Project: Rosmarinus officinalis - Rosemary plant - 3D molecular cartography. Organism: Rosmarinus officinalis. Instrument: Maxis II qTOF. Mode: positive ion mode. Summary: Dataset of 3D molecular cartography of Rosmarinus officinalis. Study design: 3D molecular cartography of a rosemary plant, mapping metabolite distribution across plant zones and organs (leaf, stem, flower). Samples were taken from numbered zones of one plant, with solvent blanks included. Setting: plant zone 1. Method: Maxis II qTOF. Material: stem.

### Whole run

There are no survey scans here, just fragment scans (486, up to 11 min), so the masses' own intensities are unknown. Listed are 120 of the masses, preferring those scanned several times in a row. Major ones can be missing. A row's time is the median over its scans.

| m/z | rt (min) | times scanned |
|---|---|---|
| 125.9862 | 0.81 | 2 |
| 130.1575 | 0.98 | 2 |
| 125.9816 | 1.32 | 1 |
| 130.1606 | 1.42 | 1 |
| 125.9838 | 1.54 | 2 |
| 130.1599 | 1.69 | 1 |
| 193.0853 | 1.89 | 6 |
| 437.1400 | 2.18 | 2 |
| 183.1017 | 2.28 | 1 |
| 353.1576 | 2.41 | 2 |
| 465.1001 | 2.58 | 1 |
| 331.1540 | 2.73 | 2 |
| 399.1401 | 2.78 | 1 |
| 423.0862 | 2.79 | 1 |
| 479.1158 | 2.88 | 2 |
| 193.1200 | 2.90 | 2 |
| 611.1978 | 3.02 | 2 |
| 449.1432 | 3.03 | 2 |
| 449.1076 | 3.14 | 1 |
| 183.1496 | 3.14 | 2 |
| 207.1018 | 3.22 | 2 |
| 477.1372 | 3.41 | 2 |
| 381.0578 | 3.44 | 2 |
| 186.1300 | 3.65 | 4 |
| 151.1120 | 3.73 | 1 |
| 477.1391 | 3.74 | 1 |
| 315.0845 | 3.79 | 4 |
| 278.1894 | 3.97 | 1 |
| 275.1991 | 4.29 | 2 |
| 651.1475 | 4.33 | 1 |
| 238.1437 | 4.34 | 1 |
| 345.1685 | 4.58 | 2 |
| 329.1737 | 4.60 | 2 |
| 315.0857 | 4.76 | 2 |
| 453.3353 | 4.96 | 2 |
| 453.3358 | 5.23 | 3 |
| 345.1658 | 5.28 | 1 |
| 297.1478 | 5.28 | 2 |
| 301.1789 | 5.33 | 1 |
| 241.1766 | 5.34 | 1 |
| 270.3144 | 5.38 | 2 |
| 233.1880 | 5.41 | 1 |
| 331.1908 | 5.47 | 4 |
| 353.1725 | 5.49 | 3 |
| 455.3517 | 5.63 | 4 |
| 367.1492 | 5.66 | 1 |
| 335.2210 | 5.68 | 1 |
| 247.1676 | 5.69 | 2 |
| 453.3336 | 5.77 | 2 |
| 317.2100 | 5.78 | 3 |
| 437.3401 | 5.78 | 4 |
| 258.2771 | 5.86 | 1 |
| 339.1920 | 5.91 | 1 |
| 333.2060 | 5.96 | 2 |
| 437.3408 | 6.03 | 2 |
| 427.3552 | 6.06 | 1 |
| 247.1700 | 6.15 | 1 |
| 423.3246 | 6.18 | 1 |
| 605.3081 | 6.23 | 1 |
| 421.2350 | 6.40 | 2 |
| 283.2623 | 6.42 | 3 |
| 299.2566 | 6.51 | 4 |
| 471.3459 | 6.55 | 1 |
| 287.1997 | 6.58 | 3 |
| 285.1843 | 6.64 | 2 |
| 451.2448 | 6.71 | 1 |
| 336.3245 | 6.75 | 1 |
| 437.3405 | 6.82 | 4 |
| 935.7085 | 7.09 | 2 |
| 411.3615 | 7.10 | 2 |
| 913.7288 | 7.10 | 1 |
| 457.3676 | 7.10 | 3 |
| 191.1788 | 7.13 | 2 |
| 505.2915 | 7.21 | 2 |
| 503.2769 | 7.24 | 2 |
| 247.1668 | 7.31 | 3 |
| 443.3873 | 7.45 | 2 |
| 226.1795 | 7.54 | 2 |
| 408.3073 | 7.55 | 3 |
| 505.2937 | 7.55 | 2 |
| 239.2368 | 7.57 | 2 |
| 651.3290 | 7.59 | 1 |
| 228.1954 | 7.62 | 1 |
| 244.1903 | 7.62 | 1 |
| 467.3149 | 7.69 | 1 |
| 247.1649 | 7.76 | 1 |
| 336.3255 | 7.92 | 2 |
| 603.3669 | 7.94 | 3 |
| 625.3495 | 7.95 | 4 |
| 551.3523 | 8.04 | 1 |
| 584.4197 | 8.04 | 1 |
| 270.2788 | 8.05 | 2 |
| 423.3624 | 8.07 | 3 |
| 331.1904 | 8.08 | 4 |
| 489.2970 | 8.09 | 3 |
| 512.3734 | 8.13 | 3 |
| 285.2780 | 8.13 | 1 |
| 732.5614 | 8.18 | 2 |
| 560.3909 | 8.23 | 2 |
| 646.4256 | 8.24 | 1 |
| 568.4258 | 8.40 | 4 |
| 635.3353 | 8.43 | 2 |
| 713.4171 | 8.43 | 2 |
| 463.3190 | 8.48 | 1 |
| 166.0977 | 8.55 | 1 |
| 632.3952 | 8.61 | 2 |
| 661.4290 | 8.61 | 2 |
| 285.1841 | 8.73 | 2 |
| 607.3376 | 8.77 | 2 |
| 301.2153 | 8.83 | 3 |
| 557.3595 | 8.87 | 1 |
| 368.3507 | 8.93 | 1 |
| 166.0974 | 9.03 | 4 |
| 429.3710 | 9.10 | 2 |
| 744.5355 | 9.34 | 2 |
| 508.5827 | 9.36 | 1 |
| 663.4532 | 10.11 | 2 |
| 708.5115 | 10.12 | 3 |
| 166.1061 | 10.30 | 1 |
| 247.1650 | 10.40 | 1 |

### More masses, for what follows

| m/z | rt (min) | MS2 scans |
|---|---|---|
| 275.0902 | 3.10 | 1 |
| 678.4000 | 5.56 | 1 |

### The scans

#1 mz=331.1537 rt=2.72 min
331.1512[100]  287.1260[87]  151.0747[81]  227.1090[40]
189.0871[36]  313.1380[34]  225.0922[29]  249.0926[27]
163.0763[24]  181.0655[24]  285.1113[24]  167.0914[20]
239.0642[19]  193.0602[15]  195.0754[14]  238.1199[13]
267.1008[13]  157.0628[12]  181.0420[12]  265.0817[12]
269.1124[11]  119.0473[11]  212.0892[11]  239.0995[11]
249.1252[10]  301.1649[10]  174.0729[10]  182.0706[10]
Ion C19H23O5+, likely [M+H]+ of C19H22O5; structure open.

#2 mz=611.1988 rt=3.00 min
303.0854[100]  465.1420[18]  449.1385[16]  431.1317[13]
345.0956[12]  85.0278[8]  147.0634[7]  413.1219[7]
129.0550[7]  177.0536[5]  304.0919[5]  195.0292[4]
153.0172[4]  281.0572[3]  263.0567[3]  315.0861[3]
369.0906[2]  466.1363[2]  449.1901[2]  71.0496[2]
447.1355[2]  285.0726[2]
Level 2: Hesperidin | C28H34O15 | [M+H]+ | COc1ccc(C2CC(=O)c3c(O)cc(OC4OC(COC5OC(C)C(O)C(O)C5O)C(O)C(O)C4O)cc3O2)cc1O Alternative with the same formula: Neohesperidin (COc1ccc(C2CC(=O)c3c(O)cc(OC4OC(CO)C(O)C(O)C4OC4OC(C)C(O)C(O)C4O)cc3O2)cc1O).
Peaks: m/z 71.0496 C4H7O+; m/z 85.0278 C4H5O2+; m/z 129.0550 C6H9O3+; m/z 153.0172 C7H5O4+; m/z 177.0536 C10H9O3+; m/z 195.0292 C9H7O5+; m/z 285.0726 C16H13O5+; m/z 303.0854 C16H15O6+; m/z 315.0861 C17H15O6+; m/z 345.0956 C18H17O7+; m/z 413.1219 C22H21O8+; m/z 431.1317 C22H23O9+

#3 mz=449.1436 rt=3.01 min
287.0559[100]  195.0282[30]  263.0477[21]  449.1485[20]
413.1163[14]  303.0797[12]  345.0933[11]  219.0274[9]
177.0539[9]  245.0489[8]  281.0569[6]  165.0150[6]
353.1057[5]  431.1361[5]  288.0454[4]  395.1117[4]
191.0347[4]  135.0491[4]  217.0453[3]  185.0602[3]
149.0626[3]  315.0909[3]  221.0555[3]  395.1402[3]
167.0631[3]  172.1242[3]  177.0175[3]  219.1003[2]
Ion C22H25O10+, likely [M+H]+ of C22H24O10; structure open. A better scan would help confirm this.
Peaks: m/z 177.0539 C10H9O3+; m/z 195.0282 C9H7O5+; m/z 219.0274 C11H7O5+; m/z 245.0489 C6H13O10+; m/z 287.0559 C15H11O6+; m/z 345.0933 C18H17O7+; m/z 395.1117 C22H19O7+ (loss of 3 H2O)

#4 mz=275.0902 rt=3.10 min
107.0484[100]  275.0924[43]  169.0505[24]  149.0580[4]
[M+H]+ of C15H14O5, probably phloretin, O=C(CCc1ccc(O)cc1)c1c(O)cc(O)cc1O. Class: Linear 1,3-diarylpropanoids. A better scan would help confirm this.
Peaks: m/z 107.0484 C7H7O+ hydroxybenzyl; m/z 275.0924 C15H15O5+ (precursor)
Possible structures for C15H14O5 [M+H]+ (probability): phloretin, O=C(CCc1ccc(O)cc1)c1c(O)cc(O)cc1O 0.86; none of these 0.14

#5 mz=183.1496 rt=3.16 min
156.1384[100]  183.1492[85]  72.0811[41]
Ion C10H19N2O+, likely [M+H]+ of C10H18N2O; structure open.
Peaks: m/z 72.0811 C4H10N+; m/z 156.1384 C9H18NO+ (loss of HCN); m/z 183.1492 C10H19N2O+ (precursor)

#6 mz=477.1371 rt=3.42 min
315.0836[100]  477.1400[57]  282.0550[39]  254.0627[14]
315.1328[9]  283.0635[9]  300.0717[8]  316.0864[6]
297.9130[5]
linaroside, COc1ccc(-c2cc(=O)c3c(O)c(OC)c(OC4OC(CO)C(O)C(O)C4O)cc3o2)cc1 or a close isomer (C23H24O11, [M+H]+). Class: Flavonoids.
Peaks: m/z 283.0635 C9H15O10+; m/z 315.0836 C17H15O6+; m/z 477.1400 C23H25O11+ (precursor)

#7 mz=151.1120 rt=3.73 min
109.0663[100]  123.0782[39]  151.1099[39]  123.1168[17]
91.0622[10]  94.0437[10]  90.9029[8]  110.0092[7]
Ion C10H15O+, likely [M+H]+ of C10H14O; structure open. Some main peaks are unassigned, so the spectrum may be mixed.

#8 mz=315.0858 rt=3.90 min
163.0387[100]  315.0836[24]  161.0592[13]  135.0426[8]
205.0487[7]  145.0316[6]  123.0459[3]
Ion C17H15O6+, likely [M+H]+ of C17H14O6; structure open.
Peaks: m/z 135.0426 C8H7O2+; m/z 161.0592 C10H9O2+; m/z 163.0387 C9H7O3+; m/z 205.0487 C11H9O4+; m/z 315.0836 C17H15O6+ (precursor)
Possible structures for C17H14O6 [M+H]+ (probability): 3,4-Dihydroxycinnamoyl-(Z)-2-(3,4-dihydroxyphenyl)ethenol, O=C(C=Cc1ccc(O)c(O)c1)OC=Cc1ccc(O)c(O)c1 0.07; salvianolic acid F, O=C(O)C=Cc1ccc(O)c(O)c1C=Cc1ccc(O)c(O)c1 0.04; none of these 0.89

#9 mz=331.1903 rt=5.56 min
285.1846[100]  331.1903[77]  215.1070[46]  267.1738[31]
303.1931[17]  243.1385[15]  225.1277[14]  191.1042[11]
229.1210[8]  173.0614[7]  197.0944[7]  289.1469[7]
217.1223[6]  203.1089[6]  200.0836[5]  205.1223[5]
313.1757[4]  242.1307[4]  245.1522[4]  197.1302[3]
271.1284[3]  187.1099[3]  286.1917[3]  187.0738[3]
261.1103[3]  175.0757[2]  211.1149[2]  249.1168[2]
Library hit: carnosol; C20H26O4; [M+H]+; CC(C)c1cc2c(c(O)c1O)C13CCCC(C)(C)C1CC2OC3=O.
Peaks: m/z 187.0738 C12H11O2+; m/z 197.0944 C14H13O+; m/z 205.1223 C13H17O2+; m/z 215.1070 C14H15O2+; m/z 217.1223 C14H17O2+; m/z 225.1277 C16H17O+; m/z 229.1210 C15H17O2+; m/z 243.1385 C16H19O2+ (loss of C4H8O2); m/z 245.1522 C16H21O2+ (loss of C4H6O2); m/z 261.1103 C15H17O4+ (loss of C5H10); m/z 267.1738 C19H23O+ (loss of CH2O2 + H2O); m/z 285.1846 C19H25O2+ (loss of CH2O2); m/z 303.1931 C19H27O3+ (loss of CO); m/z 331.1903 C20H27O4+ (precursor)

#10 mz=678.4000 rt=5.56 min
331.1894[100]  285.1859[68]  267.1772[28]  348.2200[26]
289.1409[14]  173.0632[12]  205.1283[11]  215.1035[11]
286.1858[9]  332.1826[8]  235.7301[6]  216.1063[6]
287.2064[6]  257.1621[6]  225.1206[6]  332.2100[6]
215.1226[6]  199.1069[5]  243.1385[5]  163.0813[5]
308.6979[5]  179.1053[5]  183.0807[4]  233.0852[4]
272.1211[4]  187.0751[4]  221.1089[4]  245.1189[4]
[2M+NH4]+ of C20H26O4; a weak lead is Carnosol, CC(C)c1cc2c(c(O)c1O)C13CCCC(C)(C)C1CC2OC3=O or something close to it. This ion alone may not settle the call.
Peaks: m/z 179.1053 C11H15O2+; m/z 183.0807 C13H11O+; m/z 243.1385 C16H19O2+; m/z 285.1859 C19H25O2+; m/z 289.1409 C17H21O4+; m/z 331.1894 C20H27O4+; m/z 332.1826 C19H26NO4+

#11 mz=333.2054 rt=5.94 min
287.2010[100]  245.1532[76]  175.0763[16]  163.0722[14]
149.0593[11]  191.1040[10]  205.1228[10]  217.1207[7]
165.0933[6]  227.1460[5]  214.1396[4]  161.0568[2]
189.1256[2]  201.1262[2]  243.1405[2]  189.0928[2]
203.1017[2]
[M+H]+ of Carnosic acid (C20H28O4); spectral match. CC(C)c1cc2c(c(O)c1O)C1(C(=O)O)CCCC(C)(C)C1CC2. Compound class: Lipids and lipid-like molecules / Prenol lipids.
Peaks: m/z 149.0593 C9H9O2+; m/z 205.1228 C13H17O2+; m/z 217.1207 C14H17O2+; m/z 245.1532 C16H21O2+ (loss of C4H8O2); m/z 287.2010 C19H27O2+ (loss of CH2O2)

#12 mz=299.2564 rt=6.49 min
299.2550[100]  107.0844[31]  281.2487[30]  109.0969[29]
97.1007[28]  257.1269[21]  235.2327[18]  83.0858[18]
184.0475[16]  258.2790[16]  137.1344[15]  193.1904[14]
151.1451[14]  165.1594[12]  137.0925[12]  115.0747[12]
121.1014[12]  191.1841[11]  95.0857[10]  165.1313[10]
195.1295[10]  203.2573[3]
Ion C18H35O3+, likely [M+H]+ of C18H34O3; structure open.

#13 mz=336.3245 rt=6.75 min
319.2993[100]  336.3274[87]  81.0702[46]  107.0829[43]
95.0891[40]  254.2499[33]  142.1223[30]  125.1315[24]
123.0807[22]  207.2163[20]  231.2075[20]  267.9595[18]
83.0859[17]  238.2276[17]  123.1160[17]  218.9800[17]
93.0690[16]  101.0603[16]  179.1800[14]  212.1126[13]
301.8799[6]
A weak lead: FA 22:2 amide, C22H41NO, [M+H]+. A better scan would help confirm this.
Peaks: m/z 81.0702 C6H9+; m/z 83.0859 C6H11+; m/z 93.0690 C7H9+; m/z 123.0807 C8H11O+; m/z 123.1160 C9H15+; m/z 125.1315 C9H17+; m/z 142.1223 C8H16NO+; m/z 179.1800 C13H23+; m/z 319.2993 C22H39O+ (loss of NH3); m/z 336.3274 C22H42NO+ (precursor)

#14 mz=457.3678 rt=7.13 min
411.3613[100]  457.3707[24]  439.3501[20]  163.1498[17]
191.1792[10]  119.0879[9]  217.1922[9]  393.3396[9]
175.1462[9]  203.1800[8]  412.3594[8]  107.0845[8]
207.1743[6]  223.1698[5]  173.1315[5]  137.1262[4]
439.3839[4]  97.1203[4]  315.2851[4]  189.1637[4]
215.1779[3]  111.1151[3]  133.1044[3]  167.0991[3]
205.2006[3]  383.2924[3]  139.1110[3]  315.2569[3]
Ion C30H49O3+, likely [M+H]+ of C30H48O3; structure open. Class: Prenol lipids.
Peaks: m/z 107.0845 C8H11+; m/z 173.1315 C13H17+; m/z 175.1462 C13H19+; m/z 191.1792 C14H23+; m/z 203.1800 C15H23+; m/z 207.1743 C14H23O+; m/z 223.1698 C14H23O2+; m/z 411.3613 C29H47O+ (loss of CH2O2); m/z 457.3707 C30H49O3+ (precursor)
Possible structures for C30H48O3 [M+H]+ (probability): Oleanolic acid, CC1(C)CCC2(C(=O)O)CCC3(C)C(=CCC4C5(C)CCC(O)C(C)(C)C5CCC43C)C2C1 0.26; Ursolic acid, CC1CCC2(C(=O)O)CCC3(C)C(=CCC4C5(C)CCC(O)C(C)(C)C5CCC43C)C2C1C 0.12; Betulinic Acid, C=C(C)C1CCC2(C(=O)O)CCC3(C)C(CCC4C5(C)CCC(O)C(C)(C)C5CCC43C)C12 0.10; 28-oxoallobetulin, CC1(C)CCC23CCC4(C)C(CCC5C6(C)CCC(O)C(C)(C)C6CCC54C)C2C1OC3=O 0.07; CC1C(=O)CCC2C1(C)CCC1C2(C)CCC2(C)C3CC(C)(C)CCC3(C(=O)O)CCC12C 0.05; none of these 0.40

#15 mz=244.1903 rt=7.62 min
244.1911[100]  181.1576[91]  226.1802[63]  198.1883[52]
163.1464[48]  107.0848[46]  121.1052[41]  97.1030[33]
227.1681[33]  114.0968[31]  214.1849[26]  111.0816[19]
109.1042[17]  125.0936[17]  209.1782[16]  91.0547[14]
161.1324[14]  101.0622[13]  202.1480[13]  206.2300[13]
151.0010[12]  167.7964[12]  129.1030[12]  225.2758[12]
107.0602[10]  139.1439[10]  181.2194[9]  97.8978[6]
Ion C13H26NO3+, likely [M+H]+ of C13H25NO3; structure open.

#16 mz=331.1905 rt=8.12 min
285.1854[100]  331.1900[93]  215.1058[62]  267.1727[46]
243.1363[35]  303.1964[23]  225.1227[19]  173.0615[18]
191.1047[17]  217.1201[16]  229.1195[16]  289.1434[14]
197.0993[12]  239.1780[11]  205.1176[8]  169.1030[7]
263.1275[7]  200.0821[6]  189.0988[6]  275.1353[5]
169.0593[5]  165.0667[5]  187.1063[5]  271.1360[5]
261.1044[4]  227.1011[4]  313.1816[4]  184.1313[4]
Level 3: C20H26O4 | [M+H]+ | carnosol or isomer | CC1(C)CCCC23C(=O)OC(CC12)c1cc(C(C)C)c(O)c(O)c13. (Lipids and lipid-like molecules > Prenol lipids).
Peaks: m/z 191.1047 C12H15O2+; m/z 215.1058 C14H15O2+; m/z 217.1201 C14H17O2+; m/z 239.1780 C18H23+ (loss of C2H4O4); m/z 243.1363 C16H19O2+ (loss of C4H8O2); m/z 263.1275 C15H19O4+ (loss of C5H8); m/z 267.1727 C19H23O+ (loss of CH2O2 + H2O); m/z 285.1854 C19H25O2+ (loss of CH2O2); m/z 289.1434 C17H21O4+ (loss of C3H6); m/z 303.1964 C19H27O3+ (loss of CO); m/z 331.1900 C20H27O4+ (precursor)

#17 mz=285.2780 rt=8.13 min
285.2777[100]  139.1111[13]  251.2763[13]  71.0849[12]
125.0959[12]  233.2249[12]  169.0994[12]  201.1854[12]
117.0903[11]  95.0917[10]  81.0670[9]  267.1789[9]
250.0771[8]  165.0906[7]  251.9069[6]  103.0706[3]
Ion C18H37O2+, likely [M+H]+ of C18H36O2; structure open.

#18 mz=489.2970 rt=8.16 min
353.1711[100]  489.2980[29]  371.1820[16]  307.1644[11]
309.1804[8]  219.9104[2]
Ion C30H42NaO4+, likely [M+Na]+ of C30H42O4; structure open. This ion alone may not settle the call.
Peaks: m/z 307.1644 C19H24NaO2+; m/z 309.1804 C19H26NaO2+; m/z 489.2980 C30H42NaO4+ (precursor)

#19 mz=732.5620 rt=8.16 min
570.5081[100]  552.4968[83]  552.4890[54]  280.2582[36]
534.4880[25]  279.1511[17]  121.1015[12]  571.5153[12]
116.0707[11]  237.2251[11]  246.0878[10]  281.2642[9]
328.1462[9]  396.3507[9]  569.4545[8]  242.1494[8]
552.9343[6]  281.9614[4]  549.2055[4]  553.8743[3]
Ion C40H78NO10+, likely [M+H]+ of C40H77NO10; structure open.
Peaks: m/z 116.0707 C5H10NO2+; m/z 121.1015 C9H13+; m/z 534.4880 C34H64NO3+; m/z 552.4890 C38H64O2+•; m/z 552.4968 C34H66NO4+; m/z 569.4545 C37H61O4+; m/z 570.5081 C34H68NO5+

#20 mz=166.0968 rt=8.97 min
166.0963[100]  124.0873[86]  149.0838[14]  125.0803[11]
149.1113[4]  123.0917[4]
Ion C8H12N3O+, likely [M+H]+ of C8H11N3O; structure open. A better scan would help confirm this.
Peaks: m/z 123.0917 C7H11N2+ (loss of HNCO); m/z 124.0873 C6H10N3+ (loss of C2H2O); m/z 166.0963 C8H12N3O+ (precursor)
Possible structures for C8H11N3O [M+H]+ (probability): N-(2,5-dimethylpyrimidin-4-yl)acetamide, CC(=O)Nc1nc(C)ncc1C (in silico) 0.06; N-(2,6-dimethylpyrimidin-4-yl)acetamide, CC(=O)Nc1cc(C)nc(C)n1 (in silico) 0.04; N-(4,6-dimethylpyrimidin-2-yl)acetamide, CC(=O)Nc1nc(C)cc(C)n1 0.04; none of these 0.86

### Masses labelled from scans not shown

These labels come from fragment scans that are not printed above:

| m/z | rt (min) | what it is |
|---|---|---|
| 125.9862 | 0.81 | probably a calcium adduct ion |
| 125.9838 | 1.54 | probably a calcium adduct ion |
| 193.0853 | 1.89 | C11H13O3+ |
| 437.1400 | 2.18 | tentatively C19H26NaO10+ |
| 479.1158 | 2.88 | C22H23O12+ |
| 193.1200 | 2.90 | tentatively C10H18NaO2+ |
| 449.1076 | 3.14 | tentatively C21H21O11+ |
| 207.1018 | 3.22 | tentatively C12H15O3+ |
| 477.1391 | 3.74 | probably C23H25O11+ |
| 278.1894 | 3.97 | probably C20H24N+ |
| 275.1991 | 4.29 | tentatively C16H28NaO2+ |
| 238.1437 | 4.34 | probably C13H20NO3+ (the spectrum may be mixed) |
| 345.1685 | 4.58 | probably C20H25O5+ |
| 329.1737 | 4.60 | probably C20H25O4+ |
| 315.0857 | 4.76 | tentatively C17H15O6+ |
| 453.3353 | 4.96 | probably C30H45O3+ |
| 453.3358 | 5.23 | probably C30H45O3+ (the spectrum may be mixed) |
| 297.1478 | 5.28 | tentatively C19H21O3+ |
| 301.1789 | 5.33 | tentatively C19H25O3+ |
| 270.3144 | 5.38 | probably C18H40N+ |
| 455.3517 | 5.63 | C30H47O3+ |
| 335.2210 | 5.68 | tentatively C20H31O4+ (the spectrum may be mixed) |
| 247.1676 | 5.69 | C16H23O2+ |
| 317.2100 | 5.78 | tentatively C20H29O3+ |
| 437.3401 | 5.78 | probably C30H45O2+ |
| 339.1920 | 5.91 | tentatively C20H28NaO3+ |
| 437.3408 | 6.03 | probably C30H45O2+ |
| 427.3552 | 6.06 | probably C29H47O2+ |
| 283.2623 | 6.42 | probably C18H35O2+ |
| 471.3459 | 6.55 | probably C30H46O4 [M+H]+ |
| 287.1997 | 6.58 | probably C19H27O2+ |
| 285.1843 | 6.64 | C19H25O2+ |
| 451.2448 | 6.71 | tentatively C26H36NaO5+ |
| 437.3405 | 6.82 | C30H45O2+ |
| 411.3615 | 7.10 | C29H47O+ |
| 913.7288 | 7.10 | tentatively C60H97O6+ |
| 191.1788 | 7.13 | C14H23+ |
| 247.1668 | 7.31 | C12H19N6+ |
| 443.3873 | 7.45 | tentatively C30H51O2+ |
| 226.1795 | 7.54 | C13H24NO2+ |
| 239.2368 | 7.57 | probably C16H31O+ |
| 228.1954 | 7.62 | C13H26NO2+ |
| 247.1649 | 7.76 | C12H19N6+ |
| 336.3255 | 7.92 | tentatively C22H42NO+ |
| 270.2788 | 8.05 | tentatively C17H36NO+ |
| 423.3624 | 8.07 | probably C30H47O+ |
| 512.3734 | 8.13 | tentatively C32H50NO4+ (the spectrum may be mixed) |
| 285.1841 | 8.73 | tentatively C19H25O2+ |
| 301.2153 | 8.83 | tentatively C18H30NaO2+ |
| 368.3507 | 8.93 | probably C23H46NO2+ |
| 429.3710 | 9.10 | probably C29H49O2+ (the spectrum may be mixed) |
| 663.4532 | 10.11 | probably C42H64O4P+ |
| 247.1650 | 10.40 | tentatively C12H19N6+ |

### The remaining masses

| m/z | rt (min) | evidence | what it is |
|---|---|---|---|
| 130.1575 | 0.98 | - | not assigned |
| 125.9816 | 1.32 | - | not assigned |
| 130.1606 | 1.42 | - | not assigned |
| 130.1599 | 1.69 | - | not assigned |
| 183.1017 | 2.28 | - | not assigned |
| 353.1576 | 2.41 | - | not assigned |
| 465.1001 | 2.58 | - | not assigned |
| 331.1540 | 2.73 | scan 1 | probably C19H22O5 [M+H]+ |
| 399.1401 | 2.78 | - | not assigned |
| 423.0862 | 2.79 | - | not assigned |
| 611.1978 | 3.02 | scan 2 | putatively Hesperidin or an isomer, C28H34O15 [M+H]+ |
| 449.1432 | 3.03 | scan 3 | probably C22H24O10 [M+H]+ |
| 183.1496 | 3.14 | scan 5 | probably C10H18N2O [M+H]+ |
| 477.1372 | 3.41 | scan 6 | linaroside or an isomer, C23H24O11 [M+H]+ |
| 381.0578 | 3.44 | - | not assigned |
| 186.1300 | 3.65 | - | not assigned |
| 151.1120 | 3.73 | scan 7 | probably C10H14O [M+H]+ (the spectrum may be mixed) |
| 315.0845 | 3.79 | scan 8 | probably C17H14O6 [M+H]+ |
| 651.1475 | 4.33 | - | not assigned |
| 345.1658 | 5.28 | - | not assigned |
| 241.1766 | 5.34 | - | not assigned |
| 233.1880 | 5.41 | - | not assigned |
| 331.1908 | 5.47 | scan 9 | putatively carnosol, C20H26O4 [M+H]+ |
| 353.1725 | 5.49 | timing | probably [M+Na]+ of the molecule that gives 331.1908 (putatively carnosol) |
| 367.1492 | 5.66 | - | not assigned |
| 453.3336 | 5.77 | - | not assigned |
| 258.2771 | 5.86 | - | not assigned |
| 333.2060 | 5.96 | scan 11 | putatively Carnosic acid, C20H28O4 [M+H]+ |
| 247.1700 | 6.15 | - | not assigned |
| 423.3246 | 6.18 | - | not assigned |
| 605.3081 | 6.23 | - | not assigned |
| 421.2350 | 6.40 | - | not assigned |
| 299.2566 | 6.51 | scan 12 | probably C18H34O3 [M+H]+ |
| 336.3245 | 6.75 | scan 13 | tentatively FA 22:2 amide, C22H41NO [M+H]+, usually a lab contaminant |
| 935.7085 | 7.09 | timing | probably [2M+Na]+ of the molecule that gives 457.3676 (C30H48O3) |
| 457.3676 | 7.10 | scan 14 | probably C30H48O3 [M+H]+ |
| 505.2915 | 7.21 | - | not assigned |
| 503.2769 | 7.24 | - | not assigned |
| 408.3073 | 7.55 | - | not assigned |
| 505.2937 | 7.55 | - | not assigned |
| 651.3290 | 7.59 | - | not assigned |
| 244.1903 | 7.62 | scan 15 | probably C13H25NO3 [M+H]+ |
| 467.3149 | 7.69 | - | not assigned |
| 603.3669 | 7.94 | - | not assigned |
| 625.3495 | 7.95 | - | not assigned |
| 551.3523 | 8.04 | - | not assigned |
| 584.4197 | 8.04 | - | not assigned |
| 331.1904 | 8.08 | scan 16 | tentatively carnosol or an isomer, C20H26O4 [M+H]+ |
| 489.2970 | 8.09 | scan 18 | probably C30H42O4 [M+Na]+ |
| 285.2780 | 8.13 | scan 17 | probably C18H36O2 [M+H]+ |
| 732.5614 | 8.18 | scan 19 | probably C40H77NO10 [M+H]+ |
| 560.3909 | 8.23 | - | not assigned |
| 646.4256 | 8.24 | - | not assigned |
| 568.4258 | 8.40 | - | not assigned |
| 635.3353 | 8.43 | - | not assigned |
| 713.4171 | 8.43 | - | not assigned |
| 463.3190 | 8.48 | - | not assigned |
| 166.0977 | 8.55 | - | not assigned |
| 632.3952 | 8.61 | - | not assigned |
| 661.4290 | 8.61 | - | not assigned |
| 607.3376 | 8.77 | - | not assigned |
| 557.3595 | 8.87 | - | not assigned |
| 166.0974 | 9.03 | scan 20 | probably C8H11N3O [M+H]+ |
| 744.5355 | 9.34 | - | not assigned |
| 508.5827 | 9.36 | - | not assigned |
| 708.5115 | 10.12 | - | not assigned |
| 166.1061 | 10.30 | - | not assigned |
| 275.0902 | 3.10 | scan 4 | likely phloretin, C15H14O5 [M+H]+ |
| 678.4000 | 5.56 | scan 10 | tentatively Carnosol or an isomer, C20H26O4 [2M+NH4]+ |

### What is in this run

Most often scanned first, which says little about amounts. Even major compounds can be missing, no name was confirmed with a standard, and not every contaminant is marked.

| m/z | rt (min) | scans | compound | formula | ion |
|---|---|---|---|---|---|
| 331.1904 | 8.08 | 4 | tentatively carnosol or an isomer | C20H26O4 | [M+H]+ |
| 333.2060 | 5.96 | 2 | putatively Carnosic acid | C20H28O4 | [M+H]+ |
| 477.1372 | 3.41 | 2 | linaroside or an isomer | C23H24O11 | [M+H]+ |
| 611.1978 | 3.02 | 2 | putatively Hesperidin or an isomer | C28H34O15 | [M+H]+ |
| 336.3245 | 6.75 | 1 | tentatively FA 22:2 amide, usually a lab contaminant | C22H41NO | [M+H]+ |
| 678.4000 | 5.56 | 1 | tentatively Carnosol or an isomer | C20H26O4 | [2M+NH4]+ |
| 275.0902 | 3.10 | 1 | likely phloretin | C15H14O5 | [M+H]+ |